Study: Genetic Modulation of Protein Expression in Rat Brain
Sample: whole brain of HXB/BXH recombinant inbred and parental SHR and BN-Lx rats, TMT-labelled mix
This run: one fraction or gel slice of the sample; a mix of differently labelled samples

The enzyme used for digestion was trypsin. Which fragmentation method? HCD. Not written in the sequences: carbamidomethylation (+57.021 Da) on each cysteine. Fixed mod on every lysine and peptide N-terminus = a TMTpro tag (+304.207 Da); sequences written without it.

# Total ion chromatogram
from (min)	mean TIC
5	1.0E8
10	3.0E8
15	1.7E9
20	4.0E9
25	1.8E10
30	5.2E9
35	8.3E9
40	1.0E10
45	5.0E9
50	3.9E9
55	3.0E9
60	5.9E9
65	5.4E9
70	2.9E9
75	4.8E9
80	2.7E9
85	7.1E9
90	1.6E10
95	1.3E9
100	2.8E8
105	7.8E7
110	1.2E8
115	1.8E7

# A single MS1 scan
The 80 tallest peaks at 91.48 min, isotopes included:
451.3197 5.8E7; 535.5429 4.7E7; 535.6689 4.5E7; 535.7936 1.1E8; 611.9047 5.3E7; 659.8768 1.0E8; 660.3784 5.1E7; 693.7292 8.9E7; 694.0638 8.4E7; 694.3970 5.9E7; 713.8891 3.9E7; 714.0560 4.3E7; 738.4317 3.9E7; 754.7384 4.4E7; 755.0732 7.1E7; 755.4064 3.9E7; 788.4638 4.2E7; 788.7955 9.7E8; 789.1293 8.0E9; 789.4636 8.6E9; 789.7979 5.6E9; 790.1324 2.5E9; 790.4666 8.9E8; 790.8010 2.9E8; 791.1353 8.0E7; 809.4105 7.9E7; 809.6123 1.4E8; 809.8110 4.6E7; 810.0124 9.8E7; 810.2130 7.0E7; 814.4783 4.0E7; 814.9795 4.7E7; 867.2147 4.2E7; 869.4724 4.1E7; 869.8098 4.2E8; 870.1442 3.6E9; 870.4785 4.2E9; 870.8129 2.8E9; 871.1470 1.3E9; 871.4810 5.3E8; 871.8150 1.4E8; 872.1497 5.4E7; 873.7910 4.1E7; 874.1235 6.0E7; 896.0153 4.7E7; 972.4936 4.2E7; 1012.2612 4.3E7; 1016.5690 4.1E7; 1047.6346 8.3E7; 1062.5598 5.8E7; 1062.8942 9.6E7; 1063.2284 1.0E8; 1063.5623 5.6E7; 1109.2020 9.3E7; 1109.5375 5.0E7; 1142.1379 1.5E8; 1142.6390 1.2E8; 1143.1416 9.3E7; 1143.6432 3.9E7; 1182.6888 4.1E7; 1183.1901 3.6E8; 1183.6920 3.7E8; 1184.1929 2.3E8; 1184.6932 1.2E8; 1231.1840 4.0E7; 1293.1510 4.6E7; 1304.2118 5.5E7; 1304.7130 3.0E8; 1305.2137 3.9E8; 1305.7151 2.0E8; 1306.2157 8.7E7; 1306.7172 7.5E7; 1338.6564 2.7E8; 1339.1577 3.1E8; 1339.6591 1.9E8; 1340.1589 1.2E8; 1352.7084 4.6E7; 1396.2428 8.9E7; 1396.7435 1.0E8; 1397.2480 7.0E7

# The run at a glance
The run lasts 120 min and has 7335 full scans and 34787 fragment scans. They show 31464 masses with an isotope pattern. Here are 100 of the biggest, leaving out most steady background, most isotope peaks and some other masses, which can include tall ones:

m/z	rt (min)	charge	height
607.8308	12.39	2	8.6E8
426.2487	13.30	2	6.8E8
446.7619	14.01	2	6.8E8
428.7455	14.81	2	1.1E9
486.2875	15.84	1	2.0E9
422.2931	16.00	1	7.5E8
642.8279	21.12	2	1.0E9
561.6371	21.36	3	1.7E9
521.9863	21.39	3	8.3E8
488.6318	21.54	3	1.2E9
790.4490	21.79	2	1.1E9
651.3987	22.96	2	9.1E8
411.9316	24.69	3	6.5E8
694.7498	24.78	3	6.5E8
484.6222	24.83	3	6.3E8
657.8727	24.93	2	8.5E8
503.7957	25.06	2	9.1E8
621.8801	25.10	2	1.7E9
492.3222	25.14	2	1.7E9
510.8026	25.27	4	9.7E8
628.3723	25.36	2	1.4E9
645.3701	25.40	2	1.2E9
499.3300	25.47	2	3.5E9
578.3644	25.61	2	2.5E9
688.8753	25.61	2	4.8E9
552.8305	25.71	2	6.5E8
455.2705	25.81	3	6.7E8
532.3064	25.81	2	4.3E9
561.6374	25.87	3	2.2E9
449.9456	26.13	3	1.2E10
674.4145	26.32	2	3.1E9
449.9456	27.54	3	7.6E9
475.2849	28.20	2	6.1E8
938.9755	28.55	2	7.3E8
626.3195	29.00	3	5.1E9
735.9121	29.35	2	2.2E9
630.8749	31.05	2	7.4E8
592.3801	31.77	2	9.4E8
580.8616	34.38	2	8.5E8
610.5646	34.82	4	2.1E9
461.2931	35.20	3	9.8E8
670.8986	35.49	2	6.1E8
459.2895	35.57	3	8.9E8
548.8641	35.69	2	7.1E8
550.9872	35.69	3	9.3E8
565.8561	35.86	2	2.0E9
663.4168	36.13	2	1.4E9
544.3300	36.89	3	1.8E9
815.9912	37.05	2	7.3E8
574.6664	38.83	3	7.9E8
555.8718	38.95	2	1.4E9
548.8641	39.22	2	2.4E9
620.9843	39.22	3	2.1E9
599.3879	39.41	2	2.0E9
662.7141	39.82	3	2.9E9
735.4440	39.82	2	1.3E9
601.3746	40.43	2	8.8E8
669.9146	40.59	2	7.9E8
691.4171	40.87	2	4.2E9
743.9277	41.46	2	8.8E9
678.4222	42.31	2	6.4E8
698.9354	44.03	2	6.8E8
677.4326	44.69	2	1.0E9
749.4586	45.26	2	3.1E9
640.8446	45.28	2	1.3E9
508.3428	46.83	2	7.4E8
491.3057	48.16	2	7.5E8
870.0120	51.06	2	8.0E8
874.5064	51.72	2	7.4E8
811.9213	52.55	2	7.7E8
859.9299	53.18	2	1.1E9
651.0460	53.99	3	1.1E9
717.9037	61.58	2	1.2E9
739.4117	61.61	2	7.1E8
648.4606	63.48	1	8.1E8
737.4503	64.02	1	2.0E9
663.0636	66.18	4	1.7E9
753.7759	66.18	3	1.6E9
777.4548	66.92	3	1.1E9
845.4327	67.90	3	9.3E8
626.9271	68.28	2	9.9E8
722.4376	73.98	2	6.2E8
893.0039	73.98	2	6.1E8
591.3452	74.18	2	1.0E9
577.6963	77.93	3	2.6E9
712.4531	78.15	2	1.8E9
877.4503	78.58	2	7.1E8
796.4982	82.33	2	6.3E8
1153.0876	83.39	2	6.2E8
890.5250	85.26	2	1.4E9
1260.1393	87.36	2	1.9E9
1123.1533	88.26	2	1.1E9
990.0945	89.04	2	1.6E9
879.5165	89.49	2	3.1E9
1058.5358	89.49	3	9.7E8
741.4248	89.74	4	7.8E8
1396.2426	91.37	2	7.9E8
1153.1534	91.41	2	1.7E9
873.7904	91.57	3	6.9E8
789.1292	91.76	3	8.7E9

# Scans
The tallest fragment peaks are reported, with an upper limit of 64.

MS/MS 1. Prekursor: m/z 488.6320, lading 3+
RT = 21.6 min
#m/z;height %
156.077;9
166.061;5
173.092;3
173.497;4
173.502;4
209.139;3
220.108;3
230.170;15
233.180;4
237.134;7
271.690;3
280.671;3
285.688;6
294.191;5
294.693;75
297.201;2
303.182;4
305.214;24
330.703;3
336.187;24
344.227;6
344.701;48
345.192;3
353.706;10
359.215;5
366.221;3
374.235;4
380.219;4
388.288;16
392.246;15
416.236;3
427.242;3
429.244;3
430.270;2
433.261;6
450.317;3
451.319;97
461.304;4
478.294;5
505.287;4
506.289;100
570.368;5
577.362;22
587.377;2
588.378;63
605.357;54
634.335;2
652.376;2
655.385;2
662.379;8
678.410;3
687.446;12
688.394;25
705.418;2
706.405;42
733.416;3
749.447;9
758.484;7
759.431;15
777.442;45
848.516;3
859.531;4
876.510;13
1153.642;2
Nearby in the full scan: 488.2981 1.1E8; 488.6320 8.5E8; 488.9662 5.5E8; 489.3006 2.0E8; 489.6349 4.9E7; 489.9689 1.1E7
Proposed peptides:
1. SNVTAVHK 99%
Ion assignments: int. TA at 173.092; int. VH-CO at 209.139; int. VH at 237.134; y2 2+ at 294.693; whole tag at 305.214; y3 2+ at 344.227; b1 at 392.246; y5 2+ at 430.270; y1 at 451.319; a2 at 478.294; b2 at 506.289; y2-H2O at 570.368; a3 at 577.362; y2 at 588.378; b3 at 605.357; a4 at 678.410; y3 at 687.446; b4-H2O at 688.394; b4 at 706.405; a5 at 749.447; y4 at 758.484; b5-H2O at 759.431; b5 at 777.442; a6 at 848.516; y5 at 859.531; b6 at 876.510

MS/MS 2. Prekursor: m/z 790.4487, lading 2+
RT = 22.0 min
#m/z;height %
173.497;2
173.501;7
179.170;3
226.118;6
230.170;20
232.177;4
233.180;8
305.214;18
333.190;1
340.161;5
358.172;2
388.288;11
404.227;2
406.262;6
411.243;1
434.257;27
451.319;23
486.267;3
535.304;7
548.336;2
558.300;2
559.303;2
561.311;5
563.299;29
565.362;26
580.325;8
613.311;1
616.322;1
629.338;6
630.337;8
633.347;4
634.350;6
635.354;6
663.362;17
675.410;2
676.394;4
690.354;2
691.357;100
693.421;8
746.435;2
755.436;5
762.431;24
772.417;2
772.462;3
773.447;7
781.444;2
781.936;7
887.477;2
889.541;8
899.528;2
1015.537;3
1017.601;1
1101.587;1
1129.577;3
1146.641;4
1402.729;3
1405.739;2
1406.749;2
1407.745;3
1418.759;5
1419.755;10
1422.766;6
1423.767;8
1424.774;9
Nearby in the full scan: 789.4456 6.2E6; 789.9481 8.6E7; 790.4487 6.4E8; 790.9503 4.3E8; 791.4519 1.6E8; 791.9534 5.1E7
Proposed peptides:
1. EEQVPQNK 99%
Ion assignments: int. PQ at 226.118; whole tag at 305.214; int. PQN at 340.161; a1 at 406.262; b1 at 434.257; y1 at 451.319; a2 at 535.304; y2-NH3 at 548.336; b2 at 563.299; y2 at 565.362; a3 at 663.362; y3-H2O at 675.410; y3-NH3 at 676.394; b3 at 691.357; y3 at 693.421; b4-H2O at 772.417; y4-H2O at 772.462; y4-NH3 at 773.447; parent-H2O 2+ at 781.444; parent-NH3 2+ at 781.936; b5 at 887.477; y5 at 889.541; b6 at 1015.537; y6 at 1017.601; a7 at 1101.587; b7 at 1129.577; y7 at 1146.641

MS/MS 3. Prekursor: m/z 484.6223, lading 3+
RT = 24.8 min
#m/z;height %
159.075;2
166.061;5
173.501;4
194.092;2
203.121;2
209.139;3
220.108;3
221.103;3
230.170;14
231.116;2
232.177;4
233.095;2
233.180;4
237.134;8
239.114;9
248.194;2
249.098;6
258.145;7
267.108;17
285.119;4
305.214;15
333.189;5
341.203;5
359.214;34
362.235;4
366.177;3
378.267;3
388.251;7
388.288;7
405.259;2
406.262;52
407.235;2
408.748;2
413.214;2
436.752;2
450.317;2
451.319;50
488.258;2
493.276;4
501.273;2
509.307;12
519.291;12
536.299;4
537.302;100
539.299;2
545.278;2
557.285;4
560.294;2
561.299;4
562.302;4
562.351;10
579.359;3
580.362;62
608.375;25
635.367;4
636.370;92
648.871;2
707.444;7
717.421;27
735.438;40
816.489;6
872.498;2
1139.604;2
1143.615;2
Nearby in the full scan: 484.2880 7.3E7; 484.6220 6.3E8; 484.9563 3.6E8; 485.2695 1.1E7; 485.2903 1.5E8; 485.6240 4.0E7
Proposed peptides:
1. TMVVHEK 99%
Ion assignments: int. MV-CO at 203.121; int. VH-CO at 209.139; int. MV at 231.116; int. VH at 237.134; int. HE-CO at 239.114; int. HE-H2O at 249.098; int. HE at 267.108; whole tag at 305.214; y3 2+ at 359.214; int. VHE at 366.177; a1 at 378.267; b1 at 406.262; y4 2+ at 408.748; b5 2+ at 436.752; y1 at 451.319; b6 2+ at 501.273; a2 at 509.307; b2-H2O at 519.291; b2 at 537.302; y2-H2O at 562.351; y2 at 580.362; a3 at 608.375; b3 at 636.370; a4 at 707.444; y3 at 717.421; b4 at 735.438; y4 at 816.489; b5 at 872.498

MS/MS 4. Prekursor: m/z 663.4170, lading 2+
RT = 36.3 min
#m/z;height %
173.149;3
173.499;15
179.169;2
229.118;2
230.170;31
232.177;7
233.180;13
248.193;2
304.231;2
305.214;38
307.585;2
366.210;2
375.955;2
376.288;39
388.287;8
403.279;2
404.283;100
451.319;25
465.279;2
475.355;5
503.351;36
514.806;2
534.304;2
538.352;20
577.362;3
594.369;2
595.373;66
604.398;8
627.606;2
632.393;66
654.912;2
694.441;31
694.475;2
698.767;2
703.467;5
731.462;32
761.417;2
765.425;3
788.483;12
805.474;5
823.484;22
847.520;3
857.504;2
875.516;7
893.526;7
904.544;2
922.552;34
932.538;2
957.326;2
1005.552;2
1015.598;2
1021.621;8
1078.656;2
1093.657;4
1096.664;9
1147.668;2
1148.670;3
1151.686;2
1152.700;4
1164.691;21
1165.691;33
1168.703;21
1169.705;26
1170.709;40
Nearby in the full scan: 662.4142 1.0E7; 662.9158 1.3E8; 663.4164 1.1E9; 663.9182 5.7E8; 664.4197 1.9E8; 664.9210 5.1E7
Proposed peptides:
1. VVEVGSK 99%
Ion assignments: int. VE at 229.118; whole tag at 305.214; a1 at 376.288; b1 at 404.283; y1 at 451.319; a2 at 475.355; b2 at 503.351; y2 at 538.352; y3-H2O at 577.362; y3 at 595.373; a3 at 604.398; b3 at 632.393; y4 at 694.441; a4 at 703.467; b4 at 731.462; b5 at 788.483; y5-H2O at 805.474; y5 at 823.484; a6 at 847.520; b6-H2O at 857.504; b6 at 875.516; y6-H2O at 904.544; y6 at 922.552

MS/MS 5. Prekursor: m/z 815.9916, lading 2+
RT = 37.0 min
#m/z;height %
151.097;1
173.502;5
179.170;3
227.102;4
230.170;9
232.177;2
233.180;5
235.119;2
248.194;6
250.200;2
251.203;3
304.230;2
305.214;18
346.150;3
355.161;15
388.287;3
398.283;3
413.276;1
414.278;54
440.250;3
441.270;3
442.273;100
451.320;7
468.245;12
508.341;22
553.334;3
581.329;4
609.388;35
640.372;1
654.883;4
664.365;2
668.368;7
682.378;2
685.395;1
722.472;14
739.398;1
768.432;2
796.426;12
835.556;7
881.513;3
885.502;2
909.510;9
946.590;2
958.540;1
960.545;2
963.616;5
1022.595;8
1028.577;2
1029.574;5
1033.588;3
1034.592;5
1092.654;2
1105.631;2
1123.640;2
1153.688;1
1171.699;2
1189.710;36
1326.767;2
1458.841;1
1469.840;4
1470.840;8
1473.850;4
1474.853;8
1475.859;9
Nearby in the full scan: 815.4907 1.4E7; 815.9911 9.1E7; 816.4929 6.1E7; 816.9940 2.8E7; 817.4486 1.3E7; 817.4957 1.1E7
Proposed peptides:
1. HPQELLASK 75%
2. HPEQLLASK 25%
Ion assignments, taking the likeliest candidate: whole tag at 305.214; int. PQE at 355.161; a1 at 414.278; b1 at 442.273; y1 at 451.320; int. PQEL at 468.245; int. PQELL at 581.329; y3 at 609.388; y4 at 722.472; a4 at 768.432; b4 at 796.426; y5 at 835.556; a5 at 881.513; b5 at 909.510; y6-H2O at 946.590; b6 at 1022.595; y7 at 1092.654; y8-H2O at 1171.699; y8 at 1189.710

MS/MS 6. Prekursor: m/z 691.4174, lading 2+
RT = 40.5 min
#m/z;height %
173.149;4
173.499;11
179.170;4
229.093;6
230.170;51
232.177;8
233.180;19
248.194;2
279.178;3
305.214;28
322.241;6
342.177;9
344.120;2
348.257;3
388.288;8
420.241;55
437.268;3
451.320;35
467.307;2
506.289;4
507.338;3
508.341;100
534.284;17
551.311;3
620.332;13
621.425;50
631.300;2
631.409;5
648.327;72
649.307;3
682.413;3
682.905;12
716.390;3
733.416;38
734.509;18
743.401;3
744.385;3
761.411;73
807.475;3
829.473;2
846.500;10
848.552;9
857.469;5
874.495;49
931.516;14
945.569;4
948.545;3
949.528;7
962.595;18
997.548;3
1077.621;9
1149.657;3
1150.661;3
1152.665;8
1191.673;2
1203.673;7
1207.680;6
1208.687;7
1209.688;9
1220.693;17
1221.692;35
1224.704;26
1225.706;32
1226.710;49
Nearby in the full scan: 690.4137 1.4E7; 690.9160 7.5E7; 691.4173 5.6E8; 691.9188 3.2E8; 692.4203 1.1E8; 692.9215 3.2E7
Proposed peptides:
1. DNNLLGK 99%
Ion assignments: int. NN at 229.093; whole tag at 305.214; int. NNL at 342.177; b1 at 420.241; y1 at 451.320; a2 at 506.289; y2 at 508.341; b2 at 534.284; a3 at 620.332; y3 at 621.425; b3-NH3 at 631.300; b3 at 648.327; parent-H2O 2+ at 682.413; parent-NH3 2+ at 682.905; a4 at 733.416; y4 at 734.509; b4-H2O at 743.401; b4-NH3 at 744.385; b4 at 761.411; a5 at 846.500; y5 at 848.552; b5-NH3 at 857.469; b5 at 874.495; b6 at 931.516; y6-NH3 at 945.569; y6 at 962.595

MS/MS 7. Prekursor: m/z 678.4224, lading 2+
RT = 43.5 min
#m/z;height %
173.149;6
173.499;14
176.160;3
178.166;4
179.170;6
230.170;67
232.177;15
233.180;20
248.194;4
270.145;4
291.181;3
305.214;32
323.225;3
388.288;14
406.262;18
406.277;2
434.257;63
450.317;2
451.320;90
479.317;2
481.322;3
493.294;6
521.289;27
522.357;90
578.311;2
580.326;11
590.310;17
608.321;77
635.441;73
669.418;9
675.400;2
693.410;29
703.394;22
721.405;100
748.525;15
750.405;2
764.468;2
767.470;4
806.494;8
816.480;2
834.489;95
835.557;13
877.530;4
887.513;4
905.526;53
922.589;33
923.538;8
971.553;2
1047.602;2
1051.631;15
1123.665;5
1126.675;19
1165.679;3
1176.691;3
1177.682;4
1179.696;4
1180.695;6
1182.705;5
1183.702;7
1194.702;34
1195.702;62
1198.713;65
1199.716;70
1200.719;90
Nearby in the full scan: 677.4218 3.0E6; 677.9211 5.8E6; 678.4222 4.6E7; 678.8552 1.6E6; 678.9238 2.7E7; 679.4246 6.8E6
Proposed peptides:
1. ESSILAK 99%
Ion assignments: whole tag at 305.214; a1 at 406.262; b1 at 434.257; y1 at 451.320; a2 at 493.294; b2 at 521.289; y2 at 522.357; a3 at 580.326; b3-H2O at 590.310; b3 at 608.321; y3 at 635.441; parent-H2O 2+ at 669.418; a4 at 693.410; b4-H2O at 703.394; b4 at 721.405; y4 at 748.525; a5 at 806.494; b5-H2O at 816.480; b5 at 834.489; y5 at 835.557; a6 at 877.530; b6-H2O at 887.513; b6 at 905.526; y6 at 922.589

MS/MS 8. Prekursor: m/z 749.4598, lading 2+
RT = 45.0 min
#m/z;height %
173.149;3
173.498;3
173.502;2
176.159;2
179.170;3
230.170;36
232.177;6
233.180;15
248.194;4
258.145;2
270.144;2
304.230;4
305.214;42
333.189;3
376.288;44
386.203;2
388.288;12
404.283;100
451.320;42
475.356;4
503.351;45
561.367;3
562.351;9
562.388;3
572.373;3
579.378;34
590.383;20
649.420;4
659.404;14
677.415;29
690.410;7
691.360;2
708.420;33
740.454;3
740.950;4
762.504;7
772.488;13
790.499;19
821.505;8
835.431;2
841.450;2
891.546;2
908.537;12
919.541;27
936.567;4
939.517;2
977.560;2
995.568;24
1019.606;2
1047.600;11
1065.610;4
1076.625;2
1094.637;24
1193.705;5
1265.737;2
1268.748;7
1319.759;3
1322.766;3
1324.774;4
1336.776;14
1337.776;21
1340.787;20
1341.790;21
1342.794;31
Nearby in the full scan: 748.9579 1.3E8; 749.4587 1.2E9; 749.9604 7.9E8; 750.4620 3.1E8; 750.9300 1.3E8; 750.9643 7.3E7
Proposed peptides:
1. VVSSIEQK 99%
Ion assignments: whole tag at 305.214; a1 at 376.288; b1 at 404.283; y1 at 451.320; a2 at 475.356; b2 at 503.351; y2-H2O at 561.367; y2-NH3 at 562.351; a3 at 562.388; b3-H2O at 572.373; y2 at 579.378; b3 at 590.383; a4 at 649.420; b4-H2O at 659.404; b4 at 677.415; y3-H2O at 690.410; y3 at 708.420; parent-H2O 2+ at 740.454; parent-NH3 2+ at 740.950; a5 at 762.504; b5-H2O at 772.488; b5 at 790.499; y4 at 821.505; a6 at 891.546; y5 at 908.537; b6 at 919.541; y6-H2O at 977.560; y6 at 995.568; a7 at 1019.606; b7 at 1047.600; y7-H2O at 1076.625; y7 at 1094.637

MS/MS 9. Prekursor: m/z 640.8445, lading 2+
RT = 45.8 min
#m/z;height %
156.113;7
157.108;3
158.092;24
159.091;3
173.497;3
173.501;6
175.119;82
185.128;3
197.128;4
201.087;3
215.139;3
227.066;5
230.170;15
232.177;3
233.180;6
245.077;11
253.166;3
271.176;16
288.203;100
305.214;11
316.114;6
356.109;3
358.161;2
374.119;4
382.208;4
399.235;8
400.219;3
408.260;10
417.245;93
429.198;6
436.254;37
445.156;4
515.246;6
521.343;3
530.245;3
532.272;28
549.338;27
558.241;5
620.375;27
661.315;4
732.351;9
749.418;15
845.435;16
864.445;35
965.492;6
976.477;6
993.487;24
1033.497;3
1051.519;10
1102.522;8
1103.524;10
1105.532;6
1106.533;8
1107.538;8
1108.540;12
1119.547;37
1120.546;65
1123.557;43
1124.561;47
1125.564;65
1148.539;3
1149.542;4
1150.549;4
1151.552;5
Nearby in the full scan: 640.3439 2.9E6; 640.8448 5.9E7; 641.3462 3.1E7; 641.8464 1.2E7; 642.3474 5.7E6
Proposed peptides:
1. MLAEDELR 99%
Ion assignments: y1-H2O at 157.108; y1-NH3 at 158.092; y1 at 175.119; int. LA at 185.128; int. AE at 201.087; int. ED-H2O at 227.066; int. ED at 245.077; y2-NH3 at 271.176; y2 at 288.203; whole tag at 305.214; int. AED at 316.114; int. EDE-H2O at 356.109; int. DEL at 358.161; int. EDE at 374.119; y3-H2O at 399.235; y3-NH3 at 400.219; a1 at 408.260; y3 at 417.245; int. LAED at 429.198; b1 at 436.254; int. AEDE at 445.156; y4-NH3 at 515.246; a2 at 521.343; y4 at 532.272; b2 at 549.338; b3 at 620.375; y5 at 661.315; y6 at 732.351; b4 at 749.418; y7 at 845.435; b5 at 864.445; a6 at 965.492; b6 at 993.487

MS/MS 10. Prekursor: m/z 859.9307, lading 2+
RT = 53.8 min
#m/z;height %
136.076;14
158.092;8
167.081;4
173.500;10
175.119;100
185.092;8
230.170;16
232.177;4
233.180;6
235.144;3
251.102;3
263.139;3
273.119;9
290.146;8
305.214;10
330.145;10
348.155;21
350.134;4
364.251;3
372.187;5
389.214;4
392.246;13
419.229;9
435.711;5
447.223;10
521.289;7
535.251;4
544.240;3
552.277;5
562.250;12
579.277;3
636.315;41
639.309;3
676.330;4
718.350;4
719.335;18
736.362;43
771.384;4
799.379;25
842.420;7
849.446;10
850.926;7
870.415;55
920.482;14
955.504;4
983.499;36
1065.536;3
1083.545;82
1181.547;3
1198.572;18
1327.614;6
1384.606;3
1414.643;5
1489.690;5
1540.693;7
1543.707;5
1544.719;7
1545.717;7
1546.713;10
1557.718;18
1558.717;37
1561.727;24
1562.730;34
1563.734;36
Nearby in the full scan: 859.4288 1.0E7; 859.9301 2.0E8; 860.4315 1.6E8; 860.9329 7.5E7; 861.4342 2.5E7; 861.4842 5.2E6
Proposed peptides:
1. SEDYALPSYVDR 99%
Ion assignments: Imm-Y at 136.076; y1-NH3 at 158.092; int. PS-H2O at 167.081; y1 at 175.119; int. PS at 185.092; int. YV-CO at 235.144; int. SY at 251.102; int. YV at 263.139; y2-NH3 at 273.119; y2 at 290.146; whole tag at 305.214; int. PSY-H2O at 330.145; int. PSY at 348.155; int. DYA at 350.134; a1 at 364.251; y3-NH3 at 372.187; y3 at 389.214; b1 at 392.246; int. PSYV at 447.223; b2 at 521.289; y4-NH3 at 535.251; y4 at 552.277; int. PSYVD at 562.250; b3 at 636.315; y5 at 639.309; y6-H2O at 718.350; y6-NH3 at 719.335; y6 at 736.362; a4 at 771.384; b4 at 799.379; a5 at 842.420; y7 at 849.446; parent-H2O 2+ at 850.926; b5 at 870.415; y8 at 920.482; a6 at 955.504; b6 at 983.499; y9-H2O at 1065.536; y9 at 1083.545; y10-NH3 at 1181.547; y10 at 1198.572; y11 at 1327.614

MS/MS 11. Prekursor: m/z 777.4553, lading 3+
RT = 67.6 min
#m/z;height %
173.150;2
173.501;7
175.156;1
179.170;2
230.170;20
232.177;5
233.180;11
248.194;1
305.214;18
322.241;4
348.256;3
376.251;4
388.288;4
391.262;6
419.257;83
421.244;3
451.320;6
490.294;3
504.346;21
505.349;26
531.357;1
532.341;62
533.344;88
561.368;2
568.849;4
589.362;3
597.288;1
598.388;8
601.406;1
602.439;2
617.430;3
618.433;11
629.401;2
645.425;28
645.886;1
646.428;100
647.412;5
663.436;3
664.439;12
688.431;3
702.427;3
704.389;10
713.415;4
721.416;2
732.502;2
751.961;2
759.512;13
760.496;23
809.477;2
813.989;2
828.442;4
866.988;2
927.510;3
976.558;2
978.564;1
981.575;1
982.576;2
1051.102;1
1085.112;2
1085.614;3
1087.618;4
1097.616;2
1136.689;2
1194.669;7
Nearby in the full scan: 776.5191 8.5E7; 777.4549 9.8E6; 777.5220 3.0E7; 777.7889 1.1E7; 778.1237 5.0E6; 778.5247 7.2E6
Proposed peptides:
1. ANVDKPGLVDDFK 90%
Ion assignments: whole tag at 305.214; a1 at 348.256; b1 at 376.251; y1 at 451.320; b2 at 490.294; a3 at 561.368; b5 2+ at 568.849; b3 at 589.362; y2 at 598.388; b7 2+ at 645.886; b8 2+ at 702.427; b4 at 704.389; y3 at 713.415; b9 2+ at 751.961; b10 2+ at 809.477; y9 2+ at 813.989; y4 at 828.442; b11 2+ at 866.988; y5 at 927.510; y7 at 1097.616; b5 at 1136.689; y8 at 1194.669

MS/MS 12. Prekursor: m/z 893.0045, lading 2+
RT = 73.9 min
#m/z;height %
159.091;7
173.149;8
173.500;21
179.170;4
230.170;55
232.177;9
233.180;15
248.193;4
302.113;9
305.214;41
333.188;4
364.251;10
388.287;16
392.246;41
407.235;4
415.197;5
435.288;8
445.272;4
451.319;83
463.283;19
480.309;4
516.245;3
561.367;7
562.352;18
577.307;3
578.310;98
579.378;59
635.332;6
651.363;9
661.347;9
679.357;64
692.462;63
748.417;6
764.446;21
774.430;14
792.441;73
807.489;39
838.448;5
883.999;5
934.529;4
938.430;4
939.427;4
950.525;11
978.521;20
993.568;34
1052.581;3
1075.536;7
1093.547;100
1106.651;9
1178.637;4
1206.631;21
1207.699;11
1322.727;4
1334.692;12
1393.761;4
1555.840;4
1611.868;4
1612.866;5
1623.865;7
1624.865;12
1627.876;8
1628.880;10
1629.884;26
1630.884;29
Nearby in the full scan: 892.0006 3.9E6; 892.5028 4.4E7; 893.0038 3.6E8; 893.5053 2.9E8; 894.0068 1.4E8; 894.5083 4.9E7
Proposed peptides:
1. SADTLWDIQK 99%
Ion assignments: Imm-W at 159.091; int. WD at 302.113; whole tag at 305.214; a1 at 364.251; b1 at 392.246; int. LWD at 415.197; a2 at 435.288; b2-H2O at 445.272; y1 at 451.319; b2 at 463.283; int. DTLW at 516.245; y2-H2O at 561.367; y2-NH3 at 562.352; b3 at 578.310; y2 at 579.378; a4 at 651.363; b4-H2O at 661.347; b4 at 679.357; y3 at 692.462; a5 at 764.446; b5-H2O at 774.430; b5 at 792.441; y4 at 807.489; parent-H2O 2+ at 883.999; a6 at 950.525; b6 at 978.521; y5 at 993.568; b7-H2O at 1075.536; b7 at 1093.547; y6 at 1106.651; a8 at 1178.637; b8 at 1206.631; y7 at 1207.699; y8 at 1322.727; b9 at 1334.692; y9 at 1393.761

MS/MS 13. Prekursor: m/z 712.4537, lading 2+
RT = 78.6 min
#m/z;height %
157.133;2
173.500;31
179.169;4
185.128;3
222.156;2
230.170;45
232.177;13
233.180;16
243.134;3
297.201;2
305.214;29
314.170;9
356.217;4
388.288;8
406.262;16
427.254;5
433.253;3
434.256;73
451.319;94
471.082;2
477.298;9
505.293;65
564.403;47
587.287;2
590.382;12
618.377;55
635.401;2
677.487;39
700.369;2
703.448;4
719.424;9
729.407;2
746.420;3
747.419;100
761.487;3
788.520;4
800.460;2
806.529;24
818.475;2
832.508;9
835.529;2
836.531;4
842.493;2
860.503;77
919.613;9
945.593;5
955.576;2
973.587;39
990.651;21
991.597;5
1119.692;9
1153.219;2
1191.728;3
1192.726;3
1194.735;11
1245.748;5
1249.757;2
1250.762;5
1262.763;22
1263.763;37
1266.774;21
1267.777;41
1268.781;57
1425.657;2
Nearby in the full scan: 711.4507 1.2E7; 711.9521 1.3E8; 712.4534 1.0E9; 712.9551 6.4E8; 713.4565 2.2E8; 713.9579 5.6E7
Proposed peptides:
1. EALELIK 75%
2. EALELLK 5%
3. EAIEILK 5%
4. EAIELIK 5%
Ion assignments, taking the likeliest candidate: int. AL-CO at 157.133; int. AL at 185.128; int. LE at 243.134; whole tag at 305.214; int. ALE at 314.170; int. LEL at 356.217; a1 at 406.262; int. ALEL at 427.254; b1 at 434.256; y1 at 451.319; a2 at 477.298; b2 at 505.293; y2 at 564.403; a3 at 590.382; b3 at 618.377; y3 at 677.487; parent-H2O 2+ at 703.448; a4 at 719.424; b4-H2O at 729.407; b4 at 747.419; y4-H2O at 788.520; y4 at 806.529; a5 at 832.508; b5-H2O at 842.493; b5 at 860.503; y5 at 919.613; a6 at 945.593; b6-H2O at 955.576; b6 at 973.587; y6 at 990.651

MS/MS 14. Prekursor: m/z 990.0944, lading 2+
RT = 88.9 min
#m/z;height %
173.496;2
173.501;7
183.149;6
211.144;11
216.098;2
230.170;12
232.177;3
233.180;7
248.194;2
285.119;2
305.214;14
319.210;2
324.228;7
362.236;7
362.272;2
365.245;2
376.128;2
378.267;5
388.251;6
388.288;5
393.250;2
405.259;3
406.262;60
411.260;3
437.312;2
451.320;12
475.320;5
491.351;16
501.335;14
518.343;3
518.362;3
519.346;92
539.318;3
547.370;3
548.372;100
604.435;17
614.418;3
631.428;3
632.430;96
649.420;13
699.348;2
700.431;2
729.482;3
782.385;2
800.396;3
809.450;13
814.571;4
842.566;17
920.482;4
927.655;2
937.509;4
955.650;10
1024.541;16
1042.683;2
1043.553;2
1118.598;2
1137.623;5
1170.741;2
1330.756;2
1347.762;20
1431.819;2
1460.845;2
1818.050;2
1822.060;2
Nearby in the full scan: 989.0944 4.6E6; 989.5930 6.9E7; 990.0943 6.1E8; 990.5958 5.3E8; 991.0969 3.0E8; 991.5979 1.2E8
Proposed peptides:
1. TIIPLISQCTPK 99%
Ion assignments: int. IP-CO at 183.149; int. IP at 211.144; int. SQ at 216.098; whole tag at 305.214; int. IIP at 324.228; int. SQC at 376.128; a1 at 378.267; b1 at 406.262; int. PLIS at 411.260; int. IIPL at 437.312; y1 at 451.320; a2 at 491.351; b2-H2O at 501.335; b2 at 519.346; int. PLISQ at 539.318; y2 at 548.372; a3 at 604.435; b3-H2O at 614.418; b3 at 632.430; y3 at 649.420; int. PLISQC at 699.348; b4 at 729.482; y4 at 809.450; a5 at 814.571; b5 at 842.566; y5-NH3 at 920.482; a6 at 927.655; y5 at 937.509; b6 at 955.650; y6 at 1024.541; b7 at 1042.683; y7 at 1137.623; b8 at 1170.741; y9 at 1347.762; b10 at 1431.819; y10 at 1460.845

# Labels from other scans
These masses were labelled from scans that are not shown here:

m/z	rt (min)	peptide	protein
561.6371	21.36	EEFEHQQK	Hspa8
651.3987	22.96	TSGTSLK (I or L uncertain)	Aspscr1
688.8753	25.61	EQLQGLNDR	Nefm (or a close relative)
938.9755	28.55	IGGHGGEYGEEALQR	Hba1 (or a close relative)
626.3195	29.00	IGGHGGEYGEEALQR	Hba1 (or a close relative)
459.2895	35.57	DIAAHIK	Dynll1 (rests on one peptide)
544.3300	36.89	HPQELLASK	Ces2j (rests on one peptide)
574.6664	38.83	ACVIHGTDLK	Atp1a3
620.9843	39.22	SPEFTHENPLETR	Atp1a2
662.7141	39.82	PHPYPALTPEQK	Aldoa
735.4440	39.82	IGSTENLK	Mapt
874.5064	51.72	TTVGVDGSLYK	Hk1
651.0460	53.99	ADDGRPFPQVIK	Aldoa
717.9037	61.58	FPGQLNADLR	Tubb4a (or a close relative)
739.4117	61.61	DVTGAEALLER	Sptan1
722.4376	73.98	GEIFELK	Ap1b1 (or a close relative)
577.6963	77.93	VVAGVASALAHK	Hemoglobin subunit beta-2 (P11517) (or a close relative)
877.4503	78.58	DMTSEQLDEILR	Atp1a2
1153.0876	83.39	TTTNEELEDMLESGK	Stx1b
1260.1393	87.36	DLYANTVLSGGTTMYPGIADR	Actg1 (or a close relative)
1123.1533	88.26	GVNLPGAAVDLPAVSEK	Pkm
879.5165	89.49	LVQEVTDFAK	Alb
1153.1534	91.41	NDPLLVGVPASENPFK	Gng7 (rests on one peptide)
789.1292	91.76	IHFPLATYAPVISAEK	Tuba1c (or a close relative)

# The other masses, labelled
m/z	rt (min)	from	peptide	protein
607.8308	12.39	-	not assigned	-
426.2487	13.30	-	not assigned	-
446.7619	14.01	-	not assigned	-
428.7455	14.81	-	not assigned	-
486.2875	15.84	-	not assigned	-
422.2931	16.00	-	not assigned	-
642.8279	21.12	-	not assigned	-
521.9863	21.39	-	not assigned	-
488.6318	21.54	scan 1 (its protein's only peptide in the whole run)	SNVTAVHK	Idh3a (rests on one peptide)
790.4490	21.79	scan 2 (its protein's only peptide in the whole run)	EEQVPQNK	Ldha (rests on one peptide)
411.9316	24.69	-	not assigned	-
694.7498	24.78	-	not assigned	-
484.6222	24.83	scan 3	TMVVHEK	Sod1
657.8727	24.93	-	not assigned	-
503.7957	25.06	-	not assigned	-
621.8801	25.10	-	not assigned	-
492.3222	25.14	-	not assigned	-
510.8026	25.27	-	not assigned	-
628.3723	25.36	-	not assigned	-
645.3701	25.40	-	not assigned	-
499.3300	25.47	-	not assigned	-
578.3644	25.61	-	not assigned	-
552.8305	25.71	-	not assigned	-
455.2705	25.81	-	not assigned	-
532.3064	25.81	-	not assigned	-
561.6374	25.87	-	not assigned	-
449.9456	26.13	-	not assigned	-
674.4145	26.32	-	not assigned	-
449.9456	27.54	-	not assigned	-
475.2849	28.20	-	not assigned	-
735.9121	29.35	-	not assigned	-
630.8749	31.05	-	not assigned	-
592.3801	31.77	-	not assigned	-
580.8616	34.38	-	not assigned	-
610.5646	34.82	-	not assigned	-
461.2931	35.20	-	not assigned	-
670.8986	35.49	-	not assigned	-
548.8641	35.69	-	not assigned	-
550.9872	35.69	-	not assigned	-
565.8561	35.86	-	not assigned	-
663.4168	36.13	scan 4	VVEVGSK	Pkm
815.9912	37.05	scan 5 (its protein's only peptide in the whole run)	HPQELLASK (uncertain)	Ces2j, if the peptide is right (rests on one peptide)
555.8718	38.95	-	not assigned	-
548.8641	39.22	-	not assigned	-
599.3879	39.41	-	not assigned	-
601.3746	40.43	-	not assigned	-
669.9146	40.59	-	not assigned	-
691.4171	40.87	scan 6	DNNLLGK	Hspa8 (or a close relative)
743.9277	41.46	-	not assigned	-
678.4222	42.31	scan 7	ESSILAK	Ap2a2
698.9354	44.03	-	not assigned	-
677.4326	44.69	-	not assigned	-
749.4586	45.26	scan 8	VVSSIEQK	Ywhaz
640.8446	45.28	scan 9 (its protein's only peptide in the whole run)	MLAEDELR	Arf1 (or a close relative) (rests on one peptide)
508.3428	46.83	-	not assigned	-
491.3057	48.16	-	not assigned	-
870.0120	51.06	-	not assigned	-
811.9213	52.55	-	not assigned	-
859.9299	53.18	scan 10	SEDYALPSYVDR	Cox4i1
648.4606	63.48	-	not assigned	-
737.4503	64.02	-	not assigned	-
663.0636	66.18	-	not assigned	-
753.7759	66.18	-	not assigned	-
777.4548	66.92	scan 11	ANVDKPGLVDDFK	Atp5pd
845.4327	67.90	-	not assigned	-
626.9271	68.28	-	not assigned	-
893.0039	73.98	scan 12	SADTLWDIQK	Ldhb
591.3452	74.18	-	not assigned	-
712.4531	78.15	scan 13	EALELIK (I or L uncertain)	C3 (or a close relative)
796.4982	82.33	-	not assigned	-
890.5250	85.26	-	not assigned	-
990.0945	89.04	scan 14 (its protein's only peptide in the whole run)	TIIPLISQCTPK	Mdh2 (rests on one peptide)
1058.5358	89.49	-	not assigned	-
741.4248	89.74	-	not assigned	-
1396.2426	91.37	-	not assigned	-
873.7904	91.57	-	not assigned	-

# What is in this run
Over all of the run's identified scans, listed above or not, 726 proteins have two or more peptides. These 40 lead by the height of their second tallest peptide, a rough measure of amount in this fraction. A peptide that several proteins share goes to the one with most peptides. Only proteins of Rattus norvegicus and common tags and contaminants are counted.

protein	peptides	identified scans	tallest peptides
Heat shock cognate 71 kDa protein (Hspa8, P63018)	8	83	4.2E9 1.7E9 5.2E8
Fructose-bisphosphate aldolase A (Aldoa, P05065)	5	39	2.9E9 1.1E9 5.4E7
Pyruvate kinase PKM (Pkm, P11980)	5	21	1.4E9 1.1E9 1.8E8
Sodium/potassium-transporting ATPase subunit alpha-2 (Atp1a2, P06686)	3	51	2.1E9 7.1E8 0
Actin, cytoplasmic 2 (Actg1, P63259) (or a close relative)	7	201	1.9E9 6.3E8 5.2E8
Sodium/potassium-transporting ATPase subunit alpha-3 (Atp1a3, P06687)	9	49	7.9E8 5.1E8 2.9E8
Aconitate hydratase, mitochondrial (Aco2, Q9ER34)	4	10	5.1E8 3.9E8 1.2E7
Neurofilament medium polypeptide (Nefm, P12839)	9	32	4.8E9 3.2E8 1.5E8
MICOS complex subunit Mic60 (Immt, Q3KR86)	3	9	3.2E8 2.8E8 2.4E7
Isoform 2 of Tropomyosin alpha-1 chain (Tpm1, P04692-2) (or a close relative)	3	9	2.7E8 2.6E8 4.7E6
Synaptosomal-associated protein 25 (Snap25, P60881)	2	9	2.4E8 2.4E8
Spectrin beta chain, non-erythrocytic 2 (Sptbn2, Q9QWN8)	8	23	4.1E8 2.3E8 1.8E8
Adenylyl cyclase-associated protein 2 (Cap2, P52481)	5	19	2.7E8 2.3E8 1.0E8
Glial fibrillary acidic protein (Gfap, P47819)	5	22	5.3E8 2.2E8 3.4E6
Spectrin beta chain (Sptbn1, A6JQC5)	17	47	4.2E8 2.0E8 1.5E8
Plasma membrane calcium-transporting ATPase 2 (Atp2b2, P11506)	6	13	2.5E8 2.0E8 1.1E8
Spectrin alpha chain, non-erythrocytic 1 (Sptan1, P16086)	15	50	7.1E8 1.9E8 1.5E8
ATP-dependent 6-phosphofructokinase, muscle type (Pfkm, P47858)	5	29	4.4E8 1.9E8 1.0E8
Secernin-1 (Scrn1, Q6AY84)	3	10	3.5E8 1.9E8 1.2E8
Superoxide dismutase [Cu-Zn] (Sod1, P07632)	2	9	6.3E8 1.8E8
Microtubule-associated protein 1B (Map1b, P15205)	14	36	2.0E8 1.7E8 1.2E8
Heat shock 70 kDa protein 4L (Hspa4l, F7F2F3)	6	14	3.2E8 1.7E8 2.8E7
Hemoglobin subunit beta-2 (P11517)	7	35	2.6E9 1.6E8 7.3E7
Myosin-10 (Myh10, Q9JLT0)	7	24	7.3E8 1.6E8 6.1E7
Myelin-oligodendrocyte glycoprotein (Mog, Q63345)	4	15	4.4E8 1.6E8 1.5E8
Cullin-associated NEDD8-dissociated protein 1 (Cand1, P97536)	4	13	2.3E8 1.6E8 7.0E7
Heat shock protein 105 kDa (Hsph1, Q66HA8)	6	15	1.9E8 1.5E8 1.2E8
Guanine deaminase (Gda, Q9WTT6)	2	9	3.2E8 1.5E8
Peroxiredoxin-1 (Prdx1, Q63716)	2	10	4.7E8 1.4E8
Desmin (Des, P48675)	4	16	1.6E8 1.3E8 2.1E7
Serotransferrin (Tf, P12346)	4	19	1.6E8 1.2E8 6.2E7
Neurofilament heavy polypeptide (Nefh, P16884)	4	11	1.7E8 1.2E8 3.3E7
ATP-dependent 6-phosphofructokinase, platelet type (Pfkp, P47860)	4	8	1.7E8 1.2E8 2.9E6
Bifunctional glutamate/proline--tRNA ligase (Eprs1, A0A8I6GJ92)	3	8	1.7E8 1.2E8 8.6E6
G protein subunit gamma 13 (Gng13, G3V8Y0)	2	6	1.2E8 1.2E8
Tubulin alpha-1C chain (Tuba1c, Q6AYZ1) (or a close relative)	8	60	8.7E9 1.1E8 9.2E7
Pyridoxal phosphate homeostasis protein (Plpbp, A0ABK0LN13)	2	7	1.4E8 1.1E8
Acetyl-CoA acetyltransferase, mitochondrial (Acat1, P17764)	3	14	1.9E8 9.9E7 2.1E7
Endoplasmin (Hsp90b1, Q66HD0)	4	15	2.5E8 9.8E7 1.5E7
Fructose-bisphosphate aldolase C (Aldoc, P09117)	7	21	3.3E8 9.7E7 6.0E7